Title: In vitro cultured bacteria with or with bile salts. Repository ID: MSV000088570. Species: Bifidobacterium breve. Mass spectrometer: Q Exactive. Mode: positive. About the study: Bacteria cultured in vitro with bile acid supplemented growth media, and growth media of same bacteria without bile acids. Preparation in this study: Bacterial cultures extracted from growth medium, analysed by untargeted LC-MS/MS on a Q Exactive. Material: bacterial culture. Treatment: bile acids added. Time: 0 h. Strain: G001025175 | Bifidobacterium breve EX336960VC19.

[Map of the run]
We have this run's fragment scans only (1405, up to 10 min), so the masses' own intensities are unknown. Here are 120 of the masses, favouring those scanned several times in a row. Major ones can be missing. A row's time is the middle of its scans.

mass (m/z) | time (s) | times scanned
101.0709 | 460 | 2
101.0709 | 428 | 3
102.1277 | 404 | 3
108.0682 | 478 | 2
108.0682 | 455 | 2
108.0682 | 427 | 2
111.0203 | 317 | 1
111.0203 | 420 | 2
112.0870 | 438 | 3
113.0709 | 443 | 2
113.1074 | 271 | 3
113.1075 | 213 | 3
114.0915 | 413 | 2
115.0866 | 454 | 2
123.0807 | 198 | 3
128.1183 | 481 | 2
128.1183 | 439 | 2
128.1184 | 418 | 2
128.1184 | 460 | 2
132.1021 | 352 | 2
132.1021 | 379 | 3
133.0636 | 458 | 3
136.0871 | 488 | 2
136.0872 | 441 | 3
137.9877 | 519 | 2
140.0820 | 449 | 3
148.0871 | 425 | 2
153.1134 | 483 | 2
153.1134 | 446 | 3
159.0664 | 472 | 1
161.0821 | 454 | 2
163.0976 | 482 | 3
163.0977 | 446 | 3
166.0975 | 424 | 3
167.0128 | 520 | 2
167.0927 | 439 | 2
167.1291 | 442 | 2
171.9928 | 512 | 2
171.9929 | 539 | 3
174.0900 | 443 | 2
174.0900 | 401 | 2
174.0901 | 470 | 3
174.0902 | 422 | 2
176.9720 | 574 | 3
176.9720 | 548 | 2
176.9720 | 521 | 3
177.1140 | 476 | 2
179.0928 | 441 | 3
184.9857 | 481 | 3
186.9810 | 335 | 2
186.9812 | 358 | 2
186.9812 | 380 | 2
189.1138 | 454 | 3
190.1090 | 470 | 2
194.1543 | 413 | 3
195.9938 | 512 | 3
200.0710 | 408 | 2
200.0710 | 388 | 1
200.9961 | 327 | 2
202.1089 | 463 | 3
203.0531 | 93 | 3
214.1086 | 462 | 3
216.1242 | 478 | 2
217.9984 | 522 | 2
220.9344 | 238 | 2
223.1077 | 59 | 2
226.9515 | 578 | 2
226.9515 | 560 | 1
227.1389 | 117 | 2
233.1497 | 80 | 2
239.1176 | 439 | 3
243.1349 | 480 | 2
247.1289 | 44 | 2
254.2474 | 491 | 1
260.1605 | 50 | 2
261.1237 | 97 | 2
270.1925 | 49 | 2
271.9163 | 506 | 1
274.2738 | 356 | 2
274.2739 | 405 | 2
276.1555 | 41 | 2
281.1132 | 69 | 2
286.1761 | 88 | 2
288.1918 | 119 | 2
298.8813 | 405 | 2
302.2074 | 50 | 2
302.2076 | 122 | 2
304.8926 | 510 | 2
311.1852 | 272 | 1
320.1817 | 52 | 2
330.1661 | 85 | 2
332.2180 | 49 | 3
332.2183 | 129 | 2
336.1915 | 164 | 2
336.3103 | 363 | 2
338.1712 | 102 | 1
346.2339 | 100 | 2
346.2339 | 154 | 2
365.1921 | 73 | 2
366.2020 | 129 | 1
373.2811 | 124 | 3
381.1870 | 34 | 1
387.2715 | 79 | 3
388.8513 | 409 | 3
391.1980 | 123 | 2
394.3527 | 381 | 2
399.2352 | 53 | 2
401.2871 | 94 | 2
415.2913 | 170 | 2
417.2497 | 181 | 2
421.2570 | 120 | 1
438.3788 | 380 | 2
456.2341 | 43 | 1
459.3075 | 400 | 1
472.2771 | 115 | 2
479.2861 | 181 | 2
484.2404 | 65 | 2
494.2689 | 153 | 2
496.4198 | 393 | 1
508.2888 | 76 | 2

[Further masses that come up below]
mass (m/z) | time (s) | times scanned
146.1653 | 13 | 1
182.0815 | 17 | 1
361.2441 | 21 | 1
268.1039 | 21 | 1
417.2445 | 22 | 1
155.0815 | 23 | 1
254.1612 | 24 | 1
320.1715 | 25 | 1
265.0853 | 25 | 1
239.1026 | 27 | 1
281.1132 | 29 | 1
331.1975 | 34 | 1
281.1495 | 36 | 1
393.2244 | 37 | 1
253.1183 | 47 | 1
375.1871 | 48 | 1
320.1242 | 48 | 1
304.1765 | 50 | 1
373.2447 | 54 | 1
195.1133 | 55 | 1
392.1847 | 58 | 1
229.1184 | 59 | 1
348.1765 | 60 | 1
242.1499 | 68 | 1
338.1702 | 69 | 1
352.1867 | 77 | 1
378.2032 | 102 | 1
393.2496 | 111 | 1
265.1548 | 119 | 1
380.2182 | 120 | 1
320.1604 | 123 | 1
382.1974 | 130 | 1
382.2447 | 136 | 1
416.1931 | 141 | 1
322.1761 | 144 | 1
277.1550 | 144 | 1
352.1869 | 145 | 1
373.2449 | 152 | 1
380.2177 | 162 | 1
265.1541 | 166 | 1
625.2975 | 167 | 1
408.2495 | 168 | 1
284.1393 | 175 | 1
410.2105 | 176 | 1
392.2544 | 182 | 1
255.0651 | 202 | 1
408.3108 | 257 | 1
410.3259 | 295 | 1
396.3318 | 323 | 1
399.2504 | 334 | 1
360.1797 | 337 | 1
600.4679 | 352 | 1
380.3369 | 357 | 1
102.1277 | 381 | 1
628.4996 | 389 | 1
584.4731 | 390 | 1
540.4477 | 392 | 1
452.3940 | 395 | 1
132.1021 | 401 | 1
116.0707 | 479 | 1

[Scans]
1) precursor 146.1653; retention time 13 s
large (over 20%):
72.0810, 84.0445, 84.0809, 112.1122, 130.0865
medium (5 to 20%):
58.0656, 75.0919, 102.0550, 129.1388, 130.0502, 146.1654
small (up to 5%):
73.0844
C7H19N3, seen as [M+H]+; assigned to spermidine, NCCCCNCCCN. Much of the strong signal is not assigned to this ion.

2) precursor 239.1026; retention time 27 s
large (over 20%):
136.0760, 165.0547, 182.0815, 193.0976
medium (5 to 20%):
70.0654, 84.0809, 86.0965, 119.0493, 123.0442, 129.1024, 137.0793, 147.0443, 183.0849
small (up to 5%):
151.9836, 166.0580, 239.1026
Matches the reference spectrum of Gly-Tyr. Formula C11H14N2O4, ion [M+H]+, structure NCC(=O)NC(Cc1ccc(O)cc1)C(=O)O. Compound class: Carboxylic acids and derivatives.
Fragment ions: 70.0654 C4H8N+; 84.0809 C5H10N+; 86.0965 C5H12N+; 119.0493 C8H7O+; 123.0442 C7H7O2+; 136.0760 C8H10NO+ tyrosine immonium; 147.0443 C9H7O2+ loss of C2H8N2O2; 165.0547 C9H9O3+ from *C(Cc1ccc(O)cc1)C(=O)O; 182.0815 C9H12NO3+ from *NC(Cc1ccc(O)cc1)C(=O)O; 193.0976 C10H13N2O2+ loss of CH2O2; 239.1026 C11H15N2O4+ precursor

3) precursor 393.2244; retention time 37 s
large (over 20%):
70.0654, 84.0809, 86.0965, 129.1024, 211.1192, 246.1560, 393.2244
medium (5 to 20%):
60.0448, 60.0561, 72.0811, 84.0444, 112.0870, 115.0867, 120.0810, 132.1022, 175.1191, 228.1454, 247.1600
Tentatively Ala-Arg-Phe, CC(N)C(=O)NC(CCCN=C(N)N)C(=O)NC(Cc1ccccc1)C(=O)O or a related isomer (C18H28N6O4, [M+H]+). (p = 0.52). Class: Polypeptides.
Fragment ions: 60.0448 C2H6NO+; 70.0654 C4H8N+; 72.0811 C4H10N+; 84.0444 C4H6NO+; 84.0809 C5H10N+; 86.0965 C5H12N+; 112.0870 C5H10N3+; 115.0867 C5H11N2O+; 120.0810 C8H10N+; 129.1024 C6H13N2O+; 132.1022 C6H14NO2+; 175.1191 C6H15N4O2+; 211.1192 C9H15N4O2+; 228.1454 C9H18N5O2+; 246.1560 C9H20N5O3+; 393.2244 C18H29N6O4+ precursor
Ranked candidates for C18H28N6O4 [M+H]+: Ala-Arg-Phe, CC(N)C(=O)NC(CCCN=C(N)N)C(=O)NC(Cc1ccccc1)C(=O)O: 18%; Phe-Ala-Arg, CC(NC(=O)C(N)Cc1ccccc1)C(=O)NC(CCCNC(=N)N)C(=O)O: 12%; not listed: 70%

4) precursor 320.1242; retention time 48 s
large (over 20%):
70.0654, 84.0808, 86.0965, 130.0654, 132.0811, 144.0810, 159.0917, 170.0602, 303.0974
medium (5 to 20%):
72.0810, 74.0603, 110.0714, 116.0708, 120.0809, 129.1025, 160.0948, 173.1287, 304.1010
Likely Tryptophyl-Aspartate, NC(Cc1c[nH]c2ccccc12)C(=O)NC(CC(=O)O)C(=O)O or a close isomer (C15H17N3O5, [M+H]+). (p = 0.72). Class: Carboxylic acids and derivatives.
Fragment ions: 70.0654 C4H8N+; 72.0810 C4H10N+; 74.0603 C3H8NO+; 84.0808 C5H10N+; 86.0965 C5H12N+; 110.0714 C5H8N3+; 116.0708 C5H10NO2+; 120.0809 C8H10N+; 129.1025 C6H13N2O+; 130.0654 C9H8N+; 132.0811 C9H10N+; 144.0810 C10H10N+; 159.0917 C10H11N2+; 170.0602 C11H8NO+; 303.0974 C15H15N2O5+ loss of NH3

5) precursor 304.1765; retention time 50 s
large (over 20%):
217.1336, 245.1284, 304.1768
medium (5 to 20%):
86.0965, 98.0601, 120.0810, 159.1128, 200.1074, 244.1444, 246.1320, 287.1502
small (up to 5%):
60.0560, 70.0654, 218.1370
Likely N=C(N)NCCCC1NC(=O)C(Cc2ccccc2)NC1=O or a close isomer (C15H21N5O2, [M+H]+). (p = 0.76). Class: Carboxylic acids and derivatives.
Fragment ions: 70.0654 C4H8N+; 86.0965 C5H12N+; 98.0601 C5H8NO+; 120.0810 C8H10N+; 159.1128 C7H15N2O2+; 200.1074 C13H14NO+; 217.1336 C13H17N2O+ loss of C2H5N3O; 244.1444 C14H18N3O+ loss of CH4N2O; 245.1284 C14H17N2O2+ loss of CH5N3; 287.1502 C15H19N4O2+ loss of NH3; 304.1768 C15H22N5O2+ precursor

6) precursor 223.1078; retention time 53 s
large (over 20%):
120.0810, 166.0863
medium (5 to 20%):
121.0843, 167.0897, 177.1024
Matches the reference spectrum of Glycyl-L-phenylalanine. Formula C11H14N2O3, ion [M+H]+, structure NCC(=O)NC(Cc1ccccc1)C(=O)O. Compound class: Organic acids and derivatives / Carboxylic acids and derivatives.
Fragment ions: 120.0810 C8H10N+ phenylalanine immonium; 166.0863 C9H12NO2+ from *NC(Cc1ccccc1)C(=O)O; 177.1024 C10H13N2O+ loss of CH2O2

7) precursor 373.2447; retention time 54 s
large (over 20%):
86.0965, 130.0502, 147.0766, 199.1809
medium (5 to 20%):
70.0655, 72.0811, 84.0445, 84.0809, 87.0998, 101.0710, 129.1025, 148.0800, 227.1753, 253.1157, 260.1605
Tentatively Ile-Ile-Gln, CCC(C)C(N)C(=O)NC(C(=O)NC(CCC(N)=O)C(=O)O)C(C)CC or a related isomer (C17H32N4O5, [M+H]+). (p = 0.52).
Fragment ions: 70.0655 C4H8N+; 72.0811 C4H10N+; 84.0445 C4H6NO+; 84.0809 C5H10N+; 86.0965 C5H12N+; 101.0710 C4H9N2O+; 129.1025 C6H13N2O+; 130.0502 C5H8NO3+; 147.0766 C5H11N2O3+; 199.1809 C11H23N2O+; 227.1753 C12H23N2O2+; 260.1605 C11H22N3O4+
Ranked candidates for C17H32N4O5 [M+H]+: Ile-Ile-Gln, CCC(C)C(N)C(=O)NC(C(=O)NC(CCC(N)=O)C(=O)O)C(C)CC: 12%; Ile-Leu-Gln, CCC(C)C(N)C(=O)NC(CC(C)C)C(=O)NC(CCC(N)=O)C(=O)O: 4%; Leu-Leu-Gln, CC(C)CC(N)C(=O)NC(CC(C)C)C(=O)NC(CCC(N)=O)C(=O)O: 3%; not listed: 81%

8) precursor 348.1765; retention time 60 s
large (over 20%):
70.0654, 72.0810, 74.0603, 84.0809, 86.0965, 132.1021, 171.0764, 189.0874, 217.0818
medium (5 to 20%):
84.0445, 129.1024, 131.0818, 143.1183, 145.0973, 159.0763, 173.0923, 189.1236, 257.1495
Tentatively Asp-Thr-Leu, CC(C)CC(NC(=O)C(NC(=O)C(N)CC(=O)O)C(C)O)C(=O)O or a related isomer (C14H25N3O7, [M+H]+). (p = 0.51).
Fragment ions: 70.0654 C4H8N+; 72.0810 C4H10N+; 74.0603 C3H8NO+; 84.0445 C4H6NO+; 84.0809 C5H10N+; 86.0965 C5H12N+; 129.1024 C6H13N2O+; 131.0818 C5H11N2O2+; 132.1021 C6H14NO2+; 143.1183 C7H15N2O+; 145.0973 C6H13N2O2+; 159.0763 C6H11N2O3+; 171.0764 C7H11N2O3+; 173.0923 C7H13N2O3+; 189.0874 C7H13N2O4+; 189.1236 C8H17N2O3+; 217.0818 C8H13N2O5+; 257.1495 C12H21N2O4+ loss of C2H5NO3

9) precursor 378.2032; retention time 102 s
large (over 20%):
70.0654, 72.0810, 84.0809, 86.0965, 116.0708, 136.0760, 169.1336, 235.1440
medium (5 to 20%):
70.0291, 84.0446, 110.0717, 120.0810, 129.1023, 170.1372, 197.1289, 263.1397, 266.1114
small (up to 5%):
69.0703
Tentatively Val-Tyr-Pro, CC(C)C(N)C(=O)NC(Cc1ccc(O)cc1)C(=O)N1CCCC1C(=O)O or a related isomer (C19H27N3O5, [M+H]+). (p = 0.52). Class: Carboxylic acids and derivatives.
Fragment ions: 69.0703 C5H9+; 70.0291 C3H4NO+; 70.0654 C4H8N+; 72.0810 C4H10N+; 84.0446 C4H6NO+; 84.0809 C5H10N+; 86.0965 C5H12N+; 110.0717 C5H8N3+; 116.0708 C5H10NO2+; 120.0810 C8H10N+; 129.1023 C6H13N2O+; 136.0760 C8H10NO+; 169.1336 C9H17N2O+; 197.1289 C10H17N2O2+; 235.1440 C13H19N2O2+; 263.1397 C14H19N2O3+
Ranked candidates for C19H27N3O5 [M+H]+: Val-Tyr-Pro, CC(C)C(N)C(=O)NC(Cc1ccc(O)cc1)C(=O)N1CCCC1C(=O)O: 25%; Tyr-Val-Pro, CC(C)C(NC(=O)C(N)Cc1ccc(O)cc1)C(=O)N1CCCC1C(=O)O: 21%; not listed: 54%

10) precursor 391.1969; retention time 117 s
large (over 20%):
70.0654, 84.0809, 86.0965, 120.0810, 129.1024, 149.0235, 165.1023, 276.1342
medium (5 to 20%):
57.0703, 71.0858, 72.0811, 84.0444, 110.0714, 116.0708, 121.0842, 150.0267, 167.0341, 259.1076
Tentatively Phe-Gln-Pro, NC(=O)CCC(NC(=O)C(N)Cc1ccccc1)C(=O)N1CCCC1C(=O)O or a related isomer (C19H26N4O5, [M+H]+). (p = 0.67). Class: Carboxylic acids and derivatives.
Fragment ions: 57.0703 C4H9+; 70.0654 C4H8N+; 71.0858 C5H11+; 72.0811 C4H10N+; 84.0444 C4H6NO+; 84.0809 C5H10N+; 86.0965 C5H12N+; 110.0714 C5H8N3+; 116.0708 C5H10NO2+; 120.0810 C8H10N+; 129.1024 C6H13N2O+; 149.0235 C8H5O3+; 165.1023 C9H13N2O+; 167.0341 C8H7O4+; 259.1076 C14H15N2O3+; 276.1342 C14H18N3O3+

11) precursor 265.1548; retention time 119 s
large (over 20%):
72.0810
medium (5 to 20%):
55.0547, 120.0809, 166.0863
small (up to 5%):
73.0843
C14H20N2O3, seen as [M+H]+. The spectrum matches Valylphenylalanine, CC(C)C(N)C(=O)NC(Cc1ccccc1)C(=O)O (MSI level 2). Compound class: Organic acids and derivatives / Carboxylic acids and derivatives.
Fragment ions: 55.0547 C4H7+; 72.0810 C4H10N+ valine immonium; 120.0809 C8H10N+ phenylalanine immonium; 166.0863 C9H12NO2+ from *NC(Cc1ccccc1)C(=O)O

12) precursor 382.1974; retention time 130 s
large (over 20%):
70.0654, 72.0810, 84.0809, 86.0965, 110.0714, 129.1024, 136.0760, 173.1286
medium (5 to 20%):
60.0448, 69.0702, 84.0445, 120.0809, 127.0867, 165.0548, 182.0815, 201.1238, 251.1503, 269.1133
Tentatively Ile-Ser-Tyr, CCC(C)C(N)C(=O)NC(CO)C(=O)NC(Cc1ccc(O)cc1)C(=O)O or a related isomer (C18H27N3O6, [M+H]+). (p = 0.51). Class: Polypeptides.
Fragment ions: 60.0448 C2H6NO+; 69.0702 C5H9+; 70.0654 C4H8N+; 72.0810 C4H10N+; 84.0445 C4H6NO+; 84.0809 C5H10N+; 86.0965 C5H12N+; 110.0714 C5H8N3+; 120.0809 C8H10N+; 127.0867 C6H11N2O+; 129.1024 C6H13N2O+; 136.0760 C8H10NO+; 165.0548 C9H9O3+; 173.1286 C8H17N2O2+; 182.0815 C9H12NO3+; 201.1238 C9H17N2O3+; 269.1133 C12H17N2O5+
Ranked candidates for C18H27N3O6 [M+H]+: Ile-Ser-Tyr, CCC(C)C(N)C(=O)NC(CO)C(=O)NC(Cc1ccc(O)cc1)C(=O)O: 14%; Leu-Ser-Tyr, CC(C)CC(N)C(=O)NC(CO)C(=O)NC(Cc1ccc(O)cc1)C(=O)O: 4%; not listed: 82%

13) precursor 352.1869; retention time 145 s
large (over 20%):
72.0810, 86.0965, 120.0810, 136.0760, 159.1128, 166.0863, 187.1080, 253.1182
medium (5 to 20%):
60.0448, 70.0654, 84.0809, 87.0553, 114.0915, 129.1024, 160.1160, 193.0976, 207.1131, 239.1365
Tentatively Val-Ser-Phe, CC(C)C(N)C(=O)NC(CO)C(=O)NC(Cc1ccccc1)C(=O)O or a related isomer (C17H25N3O5, [M+H]+). (p = 0.70). Class: Polypeptides.
Fragment ions: 60.0448 C2H6NO+; 70.0654 C4H8N+; 72.0810 C4H10N+; 84.0809 C5H10N+; 86.0965 C5H12N+; 87.0553 C3H7N2O+; 114.0915 C6H12NO+; 120.0810 C8H10N+; 129.1024 C6H13N2O+; 136.0760 C8H10NO+; 159.1128 C7H15N2O2+; 166.0863 C9H12NO2+; 187.1080 C8H15N2O3+; 193.0976 C10H13N2O2+; 207.1131 C11H15N2O2+; 253.1182 C12H17N2O4+ loss of C5H9NO

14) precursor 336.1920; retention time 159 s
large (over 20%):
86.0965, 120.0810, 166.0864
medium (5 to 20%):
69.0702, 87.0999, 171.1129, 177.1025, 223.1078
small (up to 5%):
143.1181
Tentatively Ile-Gly-Phe, CCC(C)C(N)C(=O)NCC(=O)NC(Cc1ccccc1)C(=O)O or a related isomer (C17H25N3O4, [M+H]+). (p = 0.61). Class: Polypeptides.
Fragment ions: 69.0702 C5H9+; 86.0965 C5H12N+; 120.0810 C8H10N+; 143.1181 C7H15N2O+; 166.0864 C9H12NO2+; 171.1129 C8H15N2O2+; 177.1025 C10H13N2O+; 223.1078 C11H15N2O3+

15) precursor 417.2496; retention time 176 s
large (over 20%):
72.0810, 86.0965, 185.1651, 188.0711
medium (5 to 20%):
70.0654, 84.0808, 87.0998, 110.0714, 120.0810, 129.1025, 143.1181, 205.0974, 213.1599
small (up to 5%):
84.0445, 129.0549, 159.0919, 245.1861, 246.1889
Tentatively CCC(C)C(N)C(=O)NC(C(=O)NC(Cc1c[nH]c2ccccc12)C(=O)O)C(C)C or a related isomer (C22H32N4O4, [M+H]+). (p = 0.53). Class: Polypeptides.
Fragment ions: 70.0654 C4H8N+; 72.0810 C4H10N+; 84.0445 C4H6NO+; 84.0808 C5H10N+; 86.0965 C5H12N+; 110.0714 C5H8N3+; 120.0810 C8H10N+; 129.0549 C6H9O3+; 129.1025 C6H13N2O+; 143.1181 C7H15N2O+; 159.0919 C10H11N2+; 185.1651 C10H21N2O+; 188.0711 C11H10NO2+; 205.0974 C11H13N2O2+; 213.1599 C11H21N2O2+; 245.1861 C12H25N2O3+
Ranked candidates for C22H32N4O4 [M+H]+: CCC(C)C(N)C(=O)NC(C(=O)NC(Cc1c[nH]c2ccccc12)C(=O)O)C(C)C: 15%; CCC(C)C(NC(=O)C(N)C(C)C)C(=O)NC(Cc1c[nH]c2ccccc12)C(=O)O: 8%; CC(C)CC(N)C(=O)NC(C(=O)NC(Cc1c[nH]c2ccccc12)C(=O)O)C(C)C: 8%; not listed: 69%

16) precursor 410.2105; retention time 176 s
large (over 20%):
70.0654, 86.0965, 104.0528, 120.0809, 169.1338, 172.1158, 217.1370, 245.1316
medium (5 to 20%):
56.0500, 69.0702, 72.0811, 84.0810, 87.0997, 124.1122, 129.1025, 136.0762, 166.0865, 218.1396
Tentatively Ile-Met-Phe, CCC(C)C(N)C(=O)NC(CCSC)C(=O)NC(Cc1ccccc1)C(=O)O or a related isomer (C20H31N3O4S, [M+H]+). (p = 0.52). Class: Polypeptides.
Fragment ions: 56.0500 C3H6N+; 69.0702 C5H9+; 70.0654 C4H8N+; 72.0811 C4H10N+; 84.0810 C5H10N+; 86.0965 C5H12N+; 104.0528 C4H10NS+; 120.0809 C8H10N+; 124.1122 C8H14N+; 129.1025 C6H13N2O+; 136.0762 C8H10NO+; 166.0865 C9H12NO2+; 169.1338 C9H17N2O+; 172.1158 C9H18NS+; 217.1370 C10H21N2OS+; 245.1316 C11H21N2O2S+
Ranked candidates for C20H31N3O4S [M+H]+: Ile-Met-Phe, CCC(C)C(N)C(=O)NC(CCSC)C(=O)NC(Cc1ccccc1)C(=O)O: 12%; Leu-Met-Phe, CSCCC(NC(=O)C(N)CC(C)C)C(=O)NC(Cc1ccccc1)C(=O)O: 7%; not listed: 81%

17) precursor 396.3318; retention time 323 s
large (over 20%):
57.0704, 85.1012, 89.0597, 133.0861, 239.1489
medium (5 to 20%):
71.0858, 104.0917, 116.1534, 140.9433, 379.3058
Tentatively 2-[2-[2-[2-(2-decoxyethoxy)ethoxy]ethoxy]ethoxy]ethanol, CCCCCCCCCCOCCOCCOCCOCCOCCO or a related isomer (C20H42O6, [M+NH4]+). (p = 0.51). Class: Organooxygen compounds.
Fragment ions: 57.0704 C4H9+; 71.0858 C5H11+; 85.1012 C6H13+; 89.0597 C4H9O2+; 133.0861 C6H13O3+; 239.1489 C10H23O6+; 379.3058 C20H43O6+ loss of NH3

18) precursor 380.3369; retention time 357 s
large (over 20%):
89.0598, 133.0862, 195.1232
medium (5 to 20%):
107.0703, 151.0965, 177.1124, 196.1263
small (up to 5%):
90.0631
Tentatively 3,6,9,12-Tetraoxatetracosan-1-ol, CCCCCCCCCCCCOCCOCCOCCOCCO or a related isomer (C20H42O5, [M+NH4]+). (p = 0.69). Class: Organooxygen compounds.
Fragment ions: 107.0703 C4H11O3+; 151.0965 C6H15O4+; 195.1232 C8H19O5+

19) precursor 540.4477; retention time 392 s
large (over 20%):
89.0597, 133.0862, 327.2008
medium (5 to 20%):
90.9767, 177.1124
Tentatively CCCCCCCCCCCCCCOCCOCCOCCOCCOCCOCCOCCO or a related isomer (C28H58O8, [M+NH4]+). (p = 0.59). Class: Organooxygen compounds.
Fragment ions: 327.2008 C14H31O8+

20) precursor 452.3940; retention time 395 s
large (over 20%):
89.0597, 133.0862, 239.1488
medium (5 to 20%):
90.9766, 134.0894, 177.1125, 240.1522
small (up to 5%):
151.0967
Likely CCCCCCCCCCCCCCOCCOCCOCCOCCOCCO or a close isomer (C24H50O6, [M+NH4]+). (p = 0.74). Class: Organooxygen compounds.
Fragment ions: 151.0967 C6H15O4+; 239.1488 C10H23O6+

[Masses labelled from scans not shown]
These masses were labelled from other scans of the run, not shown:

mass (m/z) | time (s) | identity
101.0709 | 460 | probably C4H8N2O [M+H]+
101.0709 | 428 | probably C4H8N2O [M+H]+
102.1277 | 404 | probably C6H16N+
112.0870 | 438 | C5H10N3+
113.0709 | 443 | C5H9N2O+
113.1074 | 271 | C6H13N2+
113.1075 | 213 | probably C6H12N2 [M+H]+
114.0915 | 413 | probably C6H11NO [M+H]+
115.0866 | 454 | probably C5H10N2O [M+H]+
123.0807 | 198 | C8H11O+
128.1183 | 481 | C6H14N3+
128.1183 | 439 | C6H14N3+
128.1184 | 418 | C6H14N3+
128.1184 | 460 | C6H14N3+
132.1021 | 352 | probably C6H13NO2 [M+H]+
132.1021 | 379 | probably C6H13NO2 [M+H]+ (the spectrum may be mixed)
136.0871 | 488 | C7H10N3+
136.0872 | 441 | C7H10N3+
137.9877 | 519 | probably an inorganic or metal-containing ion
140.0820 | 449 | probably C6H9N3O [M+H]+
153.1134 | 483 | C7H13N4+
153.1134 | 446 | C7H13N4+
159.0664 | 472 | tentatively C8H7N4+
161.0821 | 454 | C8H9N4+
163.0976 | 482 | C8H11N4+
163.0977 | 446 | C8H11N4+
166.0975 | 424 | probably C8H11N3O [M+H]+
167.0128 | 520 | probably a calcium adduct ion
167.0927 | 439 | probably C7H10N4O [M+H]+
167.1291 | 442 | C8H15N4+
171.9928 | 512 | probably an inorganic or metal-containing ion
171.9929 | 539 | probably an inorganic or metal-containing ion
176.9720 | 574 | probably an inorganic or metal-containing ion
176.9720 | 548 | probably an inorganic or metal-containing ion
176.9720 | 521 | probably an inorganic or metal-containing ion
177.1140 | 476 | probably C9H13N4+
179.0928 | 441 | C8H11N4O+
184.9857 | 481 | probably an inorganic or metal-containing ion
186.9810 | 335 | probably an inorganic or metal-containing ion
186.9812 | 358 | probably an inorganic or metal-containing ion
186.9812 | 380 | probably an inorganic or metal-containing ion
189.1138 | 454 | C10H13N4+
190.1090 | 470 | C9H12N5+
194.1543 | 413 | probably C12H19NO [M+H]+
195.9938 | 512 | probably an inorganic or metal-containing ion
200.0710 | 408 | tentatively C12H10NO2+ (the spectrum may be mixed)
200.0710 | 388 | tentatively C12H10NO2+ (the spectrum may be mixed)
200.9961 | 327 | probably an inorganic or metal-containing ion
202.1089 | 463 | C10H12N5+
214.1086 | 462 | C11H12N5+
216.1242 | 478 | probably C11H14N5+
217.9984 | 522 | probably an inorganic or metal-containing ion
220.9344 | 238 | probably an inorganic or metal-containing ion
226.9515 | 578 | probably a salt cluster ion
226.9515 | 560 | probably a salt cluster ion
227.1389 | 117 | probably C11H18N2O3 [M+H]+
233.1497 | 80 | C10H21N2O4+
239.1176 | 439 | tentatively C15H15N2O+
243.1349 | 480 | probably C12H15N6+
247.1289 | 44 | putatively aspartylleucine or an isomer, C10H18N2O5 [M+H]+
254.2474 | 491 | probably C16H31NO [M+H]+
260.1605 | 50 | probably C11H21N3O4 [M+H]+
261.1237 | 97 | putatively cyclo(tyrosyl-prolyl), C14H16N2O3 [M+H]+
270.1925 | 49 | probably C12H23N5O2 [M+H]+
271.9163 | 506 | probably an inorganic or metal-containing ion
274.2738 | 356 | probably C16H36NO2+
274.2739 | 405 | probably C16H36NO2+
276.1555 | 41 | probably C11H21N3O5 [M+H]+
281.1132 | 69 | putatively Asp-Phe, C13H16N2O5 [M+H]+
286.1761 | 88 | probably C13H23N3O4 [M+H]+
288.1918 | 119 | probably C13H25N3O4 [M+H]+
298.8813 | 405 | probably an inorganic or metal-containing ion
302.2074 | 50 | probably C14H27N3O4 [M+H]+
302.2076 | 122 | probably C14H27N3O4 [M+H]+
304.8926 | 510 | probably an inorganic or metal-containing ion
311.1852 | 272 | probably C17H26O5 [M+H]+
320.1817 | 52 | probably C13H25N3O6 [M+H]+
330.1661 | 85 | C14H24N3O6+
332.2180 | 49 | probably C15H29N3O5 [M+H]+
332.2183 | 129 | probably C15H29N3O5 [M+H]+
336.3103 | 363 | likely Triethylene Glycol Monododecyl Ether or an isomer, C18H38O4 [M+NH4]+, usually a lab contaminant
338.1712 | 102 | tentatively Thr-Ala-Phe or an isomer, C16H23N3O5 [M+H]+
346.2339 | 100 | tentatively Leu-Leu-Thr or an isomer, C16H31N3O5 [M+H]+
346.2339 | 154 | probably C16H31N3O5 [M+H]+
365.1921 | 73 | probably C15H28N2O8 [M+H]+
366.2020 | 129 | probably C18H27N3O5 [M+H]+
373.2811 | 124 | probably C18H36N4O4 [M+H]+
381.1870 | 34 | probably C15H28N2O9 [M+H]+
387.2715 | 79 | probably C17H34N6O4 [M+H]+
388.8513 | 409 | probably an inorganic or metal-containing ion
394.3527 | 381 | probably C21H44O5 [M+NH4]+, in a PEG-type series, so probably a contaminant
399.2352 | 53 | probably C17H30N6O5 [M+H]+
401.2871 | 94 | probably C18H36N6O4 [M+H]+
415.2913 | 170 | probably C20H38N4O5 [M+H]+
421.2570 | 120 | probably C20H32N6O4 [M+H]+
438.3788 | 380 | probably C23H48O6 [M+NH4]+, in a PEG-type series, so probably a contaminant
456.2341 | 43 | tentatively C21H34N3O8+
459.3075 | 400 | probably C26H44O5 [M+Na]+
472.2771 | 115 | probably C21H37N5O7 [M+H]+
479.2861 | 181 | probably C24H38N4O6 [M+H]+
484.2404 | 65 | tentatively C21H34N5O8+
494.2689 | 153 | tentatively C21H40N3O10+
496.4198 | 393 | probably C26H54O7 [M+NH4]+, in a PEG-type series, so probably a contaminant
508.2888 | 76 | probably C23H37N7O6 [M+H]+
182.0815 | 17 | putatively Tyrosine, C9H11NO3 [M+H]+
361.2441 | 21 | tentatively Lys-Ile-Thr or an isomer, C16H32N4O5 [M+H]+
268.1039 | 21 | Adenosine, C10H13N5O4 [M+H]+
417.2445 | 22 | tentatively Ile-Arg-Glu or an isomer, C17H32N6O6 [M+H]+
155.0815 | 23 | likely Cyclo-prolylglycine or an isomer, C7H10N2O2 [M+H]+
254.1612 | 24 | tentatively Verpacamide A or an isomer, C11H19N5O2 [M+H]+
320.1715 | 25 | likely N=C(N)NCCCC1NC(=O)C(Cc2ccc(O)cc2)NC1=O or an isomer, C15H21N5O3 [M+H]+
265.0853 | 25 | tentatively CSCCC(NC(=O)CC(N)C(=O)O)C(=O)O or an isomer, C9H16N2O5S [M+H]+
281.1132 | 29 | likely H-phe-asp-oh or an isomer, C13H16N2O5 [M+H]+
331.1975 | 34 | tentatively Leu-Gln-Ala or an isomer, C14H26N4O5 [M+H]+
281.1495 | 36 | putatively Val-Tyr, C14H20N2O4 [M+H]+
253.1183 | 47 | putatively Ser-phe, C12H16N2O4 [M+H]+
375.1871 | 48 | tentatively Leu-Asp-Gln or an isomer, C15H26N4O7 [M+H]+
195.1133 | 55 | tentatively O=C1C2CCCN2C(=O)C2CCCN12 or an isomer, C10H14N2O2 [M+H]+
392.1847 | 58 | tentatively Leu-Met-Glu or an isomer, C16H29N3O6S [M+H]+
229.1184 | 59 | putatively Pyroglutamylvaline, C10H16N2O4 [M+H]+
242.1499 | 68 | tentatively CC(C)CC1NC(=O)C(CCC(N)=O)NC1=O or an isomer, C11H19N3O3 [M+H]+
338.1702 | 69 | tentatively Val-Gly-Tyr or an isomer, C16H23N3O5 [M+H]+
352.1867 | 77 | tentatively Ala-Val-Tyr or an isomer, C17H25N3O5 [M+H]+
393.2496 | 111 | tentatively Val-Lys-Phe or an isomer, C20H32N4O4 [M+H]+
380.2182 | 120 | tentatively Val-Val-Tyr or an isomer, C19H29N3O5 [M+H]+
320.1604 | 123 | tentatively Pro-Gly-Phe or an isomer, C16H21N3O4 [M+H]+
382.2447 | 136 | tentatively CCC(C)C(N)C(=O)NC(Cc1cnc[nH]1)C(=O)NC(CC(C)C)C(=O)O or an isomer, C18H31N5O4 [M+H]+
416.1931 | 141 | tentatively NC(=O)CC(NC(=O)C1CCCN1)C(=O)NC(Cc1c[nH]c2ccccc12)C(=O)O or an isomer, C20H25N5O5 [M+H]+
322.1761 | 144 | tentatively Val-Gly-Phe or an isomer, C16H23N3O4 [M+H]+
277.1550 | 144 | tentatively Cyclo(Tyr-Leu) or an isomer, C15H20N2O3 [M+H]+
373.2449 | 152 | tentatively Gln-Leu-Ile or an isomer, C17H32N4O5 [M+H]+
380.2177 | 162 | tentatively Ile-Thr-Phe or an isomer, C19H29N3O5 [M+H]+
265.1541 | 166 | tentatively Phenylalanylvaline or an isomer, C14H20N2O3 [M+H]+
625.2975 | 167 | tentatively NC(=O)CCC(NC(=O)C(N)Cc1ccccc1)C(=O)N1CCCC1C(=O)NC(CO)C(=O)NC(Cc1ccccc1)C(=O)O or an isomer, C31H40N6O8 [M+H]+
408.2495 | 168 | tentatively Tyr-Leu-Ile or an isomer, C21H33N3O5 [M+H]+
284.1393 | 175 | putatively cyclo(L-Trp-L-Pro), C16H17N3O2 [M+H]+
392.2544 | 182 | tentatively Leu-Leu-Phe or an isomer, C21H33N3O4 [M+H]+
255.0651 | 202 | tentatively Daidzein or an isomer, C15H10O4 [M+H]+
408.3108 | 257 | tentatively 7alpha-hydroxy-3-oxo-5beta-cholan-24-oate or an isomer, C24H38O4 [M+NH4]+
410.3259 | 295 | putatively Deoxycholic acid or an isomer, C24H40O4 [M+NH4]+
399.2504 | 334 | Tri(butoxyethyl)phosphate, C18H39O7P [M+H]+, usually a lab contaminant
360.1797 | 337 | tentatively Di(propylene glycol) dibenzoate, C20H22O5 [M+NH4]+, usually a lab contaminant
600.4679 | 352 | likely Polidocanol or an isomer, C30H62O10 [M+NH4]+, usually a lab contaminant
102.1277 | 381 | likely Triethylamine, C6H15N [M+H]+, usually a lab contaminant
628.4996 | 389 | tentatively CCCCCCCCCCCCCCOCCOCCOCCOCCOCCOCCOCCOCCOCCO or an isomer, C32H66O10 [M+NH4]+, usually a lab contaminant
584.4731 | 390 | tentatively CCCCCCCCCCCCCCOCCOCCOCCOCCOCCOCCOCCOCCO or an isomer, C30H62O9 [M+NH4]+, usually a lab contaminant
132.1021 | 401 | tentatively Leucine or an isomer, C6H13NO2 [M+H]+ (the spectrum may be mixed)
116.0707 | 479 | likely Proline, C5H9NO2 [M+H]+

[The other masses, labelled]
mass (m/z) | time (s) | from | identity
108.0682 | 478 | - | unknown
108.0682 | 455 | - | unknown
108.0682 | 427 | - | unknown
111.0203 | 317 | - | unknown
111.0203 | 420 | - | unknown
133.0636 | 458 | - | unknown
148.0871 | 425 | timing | probably [M+H-H2O]+ of the molecule that gives 166.0975 (C8H11N3O)
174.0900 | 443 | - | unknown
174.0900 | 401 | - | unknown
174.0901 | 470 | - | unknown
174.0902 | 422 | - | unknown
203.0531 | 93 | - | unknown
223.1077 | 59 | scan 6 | putatively Glycyl-L-phenylalanine, C11H14N2O3 [M+H]+
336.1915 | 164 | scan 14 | tentatively Ile-Gly-Phe or an isomer, C17H25N3O4 [M+H]+
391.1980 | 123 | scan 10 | tentatively Phe-Gln-Pro or an isomer, C19H26N4O5 [M+H]+
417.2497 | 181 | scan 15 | tentatively CCC(C)C(N)C(=O)NC(C(=O)NC(Cc1c[nH]c2ccccc12)C(=O)O)C(C)C or an isomer, C22H32N4O4 [M+H]+
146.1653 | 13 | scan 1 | likely spermidine, C7H19N3 [M+H]+ (the spectrum may be mixed)
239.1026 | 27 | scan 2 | putatively Gly-Tyr, C11H14N2O4 [M+H]+
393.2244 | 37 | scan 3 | tentatively Ala-Arg-Phe or an isomer, C18H28N6O4 [M+H]+
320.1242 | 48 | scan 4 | likely Tryptophyl-Aspartate or an isomer, C15H17N3O5 [M+H]+
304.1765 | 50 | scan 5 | likely N=C(N)NCCCC1NC(=O)C(Cc2ccccc2)NC1=O or an isomer, C15H21N5O2 [M+H]+
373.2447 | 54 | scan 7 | tentatively Ile-Ile-Gln or an isomer, C17H32N4O5 [M+H]+
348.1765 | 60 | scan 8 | tentatively Asp-Thr-Leu or an isomer, C14H25N3O7 [M+H]+
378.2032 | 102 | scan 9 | tentatively Val-Tyr-Pro or an isomer, C19H27N3O5 [M+H]+
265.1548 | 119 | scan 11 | putatively Valylphenylalanine, C14H20N2O3 [M+H]+
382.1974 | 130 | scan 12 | tentatively Ile-Ser-Tyr or an isomer, C18H27N3O6 [M+H]+
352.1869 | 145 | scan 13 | tentatively Val-Ser-Phe or an isomer, C17H25N3O5 [M+H]+
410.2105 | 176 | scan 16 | tentatively Ile-Met-Phe or an isomer, C20H31N3O4S [M+H]+
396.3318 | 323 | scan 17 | tentatively 2-[2-[2-[2-(2-decoxyethoxy)ethoxy]ethoxy]ethoxy]ethanol or an isomer, C20H42O6 [M+NH4]+, usually a lab contaminant
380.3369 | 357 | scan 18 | tentatively 3,6,9,12-Tetraoxatetracosan-1-ol or an isomer, C20H42O5 [M+NH4]+, usually a lab contaminant
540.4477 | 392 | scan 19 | tentatively CCCCCCCCCCCCCCOCCOCCOCCOCCOCCOCCOCCO or an isomer, C28H58O8 [M+NH4]+, usually a lab contaminant
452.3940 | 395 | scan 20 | likely CCCCCCCCCCCCCCOCCOCCOCCOCCOCCO or an isomer, C24H50O6 [M+NH4]+, usually a lab contaminant

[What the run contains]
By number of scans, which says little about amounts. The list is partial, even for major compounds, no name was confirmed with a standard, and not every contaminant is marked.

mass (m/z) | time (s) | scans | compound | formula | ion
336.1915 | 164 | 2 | tentatively Ile-Gly-Phe or an isomer | C17H25N3O4 | [M+H]+
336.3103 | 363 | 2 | likely Triethylene Glycol Monododecyl Ether or an isomer, usually a lab contaminant | C18H38O4 | [M+NH4]+
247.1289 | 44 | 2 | putatively aspartylleucine or an isomer | C10H18N2O5 | [M+H]+
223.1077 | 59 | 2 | putatively Glycyl-L-phenylalanine | C11H14N2O3 | [M+H]+
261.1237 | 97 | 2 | putatively cyclo(tyrosyl-prolyl) | C14H16N2O3 | [M+H]+
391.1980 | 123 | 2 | tentatively Phe-Gln-Pro or an isomer | C19H26N4O5 | [M+H]+
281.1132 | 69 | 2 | putatively Asp-Phe | C13H16N2O5 | [M+H]+
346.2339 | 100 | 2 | tentatively Leu-Leu-Thr or an isomer | C16H31N3O5 | [M+H]+
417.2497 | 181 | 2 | tentatively CCC(C)C(N)C(=O)NC(C(=O)NC(Cc1c[nH]c2ccccc12)C(=O)O)C(C)C or an isomer | C22H32N4O4 | [M+H]+
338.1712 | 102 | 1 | tentatively Thr-Ala-Phe or an isomer | C16H23N3O5 | [M+H]+
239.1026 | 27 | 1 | putatively Gly-Tyr | C11H14N2O4 | [M+H]+
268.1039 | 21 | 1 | Adenosine | C10H13N5O4 | [M+H]+
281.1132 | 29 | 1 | likely H-phe-asp-oh or an isomer | C13H16N2O5 | [M+H]+
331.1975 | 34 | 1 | tentatively Leu-Gln-Ala or an isomer | C14H26N4O5 | [M+H]+
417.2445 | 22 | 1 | tentatively Ile-Arg-Glu or an isomer | C17H32N6O6 | [M+H]+
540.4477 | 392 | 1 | tentatively CCCCCCCCCCCCCCOCCOCCOCCOCCOCCOCCOCCO or an isomer, usually a lab contaminant | C28H58O8 | [M+NH4]+
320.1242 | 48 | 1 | likely Tryptophyl-Aspartate or an isomer | C15H17N3O5 | [M+H]+
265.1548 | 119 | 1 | putatively Valylphenylalanine | C14H20N2O3 | [M+H]+
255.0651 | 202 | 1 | tentatively Daidzein or an isomer | C15H10O4 | [M+H]+
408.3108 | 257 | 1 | tentatively 7alpha-hydroxy-3-oxo-5beta-cholan-24-oate or an isomer | C24H38O4 | [M+NH4]+
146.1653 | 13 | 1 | likely spermidine (the spectrum may be mixed) | C7H19N3 | [M+H]+
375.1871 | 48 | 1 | tentatively Leu-Asp-Gln or an isomer | C15H26N4O7 | [M+H]+
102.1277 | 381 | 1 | likely Triethylamine, usually a lab contaminant | C6H15N | [M+H]+
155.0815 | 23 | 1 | likely Cyclo-prolylglycine or an isomer | C7H10N2O2 | [M+H]+
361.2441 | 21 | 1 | tentatively Lys-Ile-Thr or an isomer | C16H32N4O5 | [M+H]+
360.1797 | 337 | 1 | tentatively Di(propylene glycol) dibenzoate, usually a lab contaminant | C20H22O5 | [M+NH4]+
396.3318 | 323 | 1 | tentatively 2-[2-[2-[2-(2-decoxyethoxy)ethoxy]ethoxy]ethoxy]ethanol or an isomer, usually a lab contaminant | C20H42O6 | [M+NH4]+
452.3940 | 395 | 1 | likely CCCCCCCCCCCCCCOCCOCCOCCOCCOCCO or an isomer, usually a lab contaminant | C24H50O6 | [M+NH4]+
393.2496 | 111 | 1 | tentatively Val-Lys-Phe or an isomer | C20H32N4O4 | [M+H]+
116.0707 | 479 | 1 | likely Proline | C5H9NO2 | [M+H]+
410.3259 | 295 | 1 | putatively Deoxycholic acid or an isomer | C24H40O4 | [M+NH4]+
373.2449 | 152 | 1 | tentatively Gln-Leu-Ile or an isomer | C17H32N4O5 | [M+H]+
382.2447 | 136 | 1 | tentatively CCC(C)C(N)C(=O)NC(Cc1cnc[nH]1)C(=O)NC(CC(C)C)C(=O)O or an isomer | C18H31N5O4 | [M+H]+
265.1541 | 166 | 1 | tentatively Phenylalanylvaline or an isomer | C14H20N2O3 | [M+H]+
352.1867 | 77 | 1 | tentatively Ala-Val-Tyr or an isomer | C17H25N3O5 | [M+H]+
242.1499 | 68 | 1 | tentatively CC(C)CC1NC(=O)C(CCC(N)=O)NC1=O or an isomer | C11H19N3O3 | [M+H]+
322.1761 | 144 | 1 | tentatively Val-Gly-Phe or an isomer | C16H23N3O4 | [M+H]+
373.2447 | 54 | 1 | tentatively Ile-Ile-Gln or an isomer | C17H32N4O5 | [M+H]+
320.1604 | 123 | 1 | tentatively Pro-Gly-Phe or an isomer | C16H21N3O4 | [M+H]+
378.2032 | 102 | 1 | tentatively Val-Tyr-Pro or an isomer | C19H27N3O5 | [M+H]+
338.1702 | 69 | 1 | tentatively Val-Gly-Tyr or an isomer | C16H23N3O5 | [M+H]+
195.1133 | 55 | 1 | tentatively O=C1C2CCCN2C(=O)C2CCCN12 or an isomer | C10H14N2O2 | [M+H]+
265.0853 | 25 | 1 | tentatively CSCCC(NC(=O)CC(N)C(=O)O)C(=O)O or an isomer | C9H16N2O5S | [M+H]+
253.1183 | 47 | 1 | putatively Ser-phe | C12H16N2O4 | [M+H]+
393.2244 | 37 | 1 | tentatively Ala-Arg-Phe or an isomer | C18H28N6O4 | [M+H]+
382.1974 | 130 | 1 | tentatively Ile-Ser-Tyr or an isomer | C18H27N3O6 | [M+H]+
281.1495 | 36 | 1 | putatively Val-Tyr | C14H20N2O4 | [M+H]+
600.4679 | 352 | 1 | likely Polidocanol or an isomer, usually a lab contaminant | C30H62O10 | [M+NH4]+
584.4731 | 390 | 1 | tentatively CCCCCCCCCCCCCCOCCOCCOCCOCCOCCOCCOCCOCCO or an isomer, usually a lab contaminant | C30H62O9 | [M+NH4]+
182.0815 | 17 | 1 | putatively Tyrosine | C9H11NO3 | [M+H]+
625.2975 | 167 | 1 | tentatively NC(=O)CCC(NC(=O)C(N)Cc1ccccc1)C(=O)N1CCCC1C(=O)NC(CO)C(=O)NC(Cc1ccccc1)C(=O)O or an isomer | C31H40N6O8 | [M+H]+
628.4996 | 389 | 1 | tentatively CCCCCCCCCCCCCCOCCOCCOCCOCCOCCOCCOCCOCCOCCO or an isomer, usually a lab contaminant | C32H66O10 | [M+NH4]+
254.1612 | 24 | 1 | tentatively Verpacamide A or an isomer | C11H19N5O2 | [M+H]+
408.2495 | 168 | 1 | tentatively Tyr-Leu-Ile or an isomer | C21H33N3O5 | [M+H]+
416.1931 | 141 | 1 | tentatively NC(=O)CC(NC(=O)C1CCCN1)C(=O)NC(Cc1c[nH]c2ccccc12)C(=O)O or an isomer | C20H25N5O5 | [M+H]+
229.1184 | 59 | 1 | putatively Pyroglutamylvaline | C10H16N2O4 | [M+H]+
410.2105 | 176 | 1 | tentatively Ile-Met-Phe or an isomer | C20H31N3O4S | [M+H]+
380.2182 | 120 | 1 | tentatively Val-Val-Tyr or an isomer | C19H29N3O5 | [M+H]+
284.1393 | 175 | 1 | putatively cyclo(L-Trp-L-Pro) | C16H17N3O2 | [M+H]+
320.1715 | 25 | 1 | likely N=C(N)NCCCC1NC(=O)C(Cc2ccc(O)cc2)NC1=O or an isomer | C15H21N5O3 | [M+H]+
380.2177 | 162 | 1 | tentatively Ile-Thr-Phe or an isomer | C19H29N3O5 | [M+H]+
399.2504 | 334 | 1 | Tri(butoxyethyl)phosphate, usually a lab contaminant | C18H39O7P | [M+H]+
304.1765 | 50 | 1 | likely N=C(N)NCCCC1NC(=O)C(Cc2ccccc2)NC1=O or an isomer | C15H21N5O2 | [M+H]+
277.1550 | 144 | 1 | tentatively Cyclo(Tyr-Leu) or an isomer | C15H20N2O3 | [M+H]+
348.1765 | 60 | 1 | tentatively Asp-Thr-Leu or an isomer | C14H25N3O7 | [M+H]+
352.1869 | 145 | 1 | tentatively Val-Ser-Phe or an isomer | C17H25N3O5 | [M+H]+
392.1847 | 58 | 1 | tentatively Leu-Met-Glu or an isomer | C16H29N3O6S | [M+H]+
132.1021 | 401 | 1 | tentatively Leucine or an isomer (the spectrum may be mixed) | C6H13NO2 | [M+H]+
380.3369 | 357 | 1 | tentatively 3,6,9,12-Tetraoxatetracosan-1-ol or an isomer, usually a lab contaminant | C20H42O5 | [M+NH4]+
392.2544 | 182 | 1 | tentatively Leu-Leu-Phe or an isomer | C21H33N3O4 | [M+H]+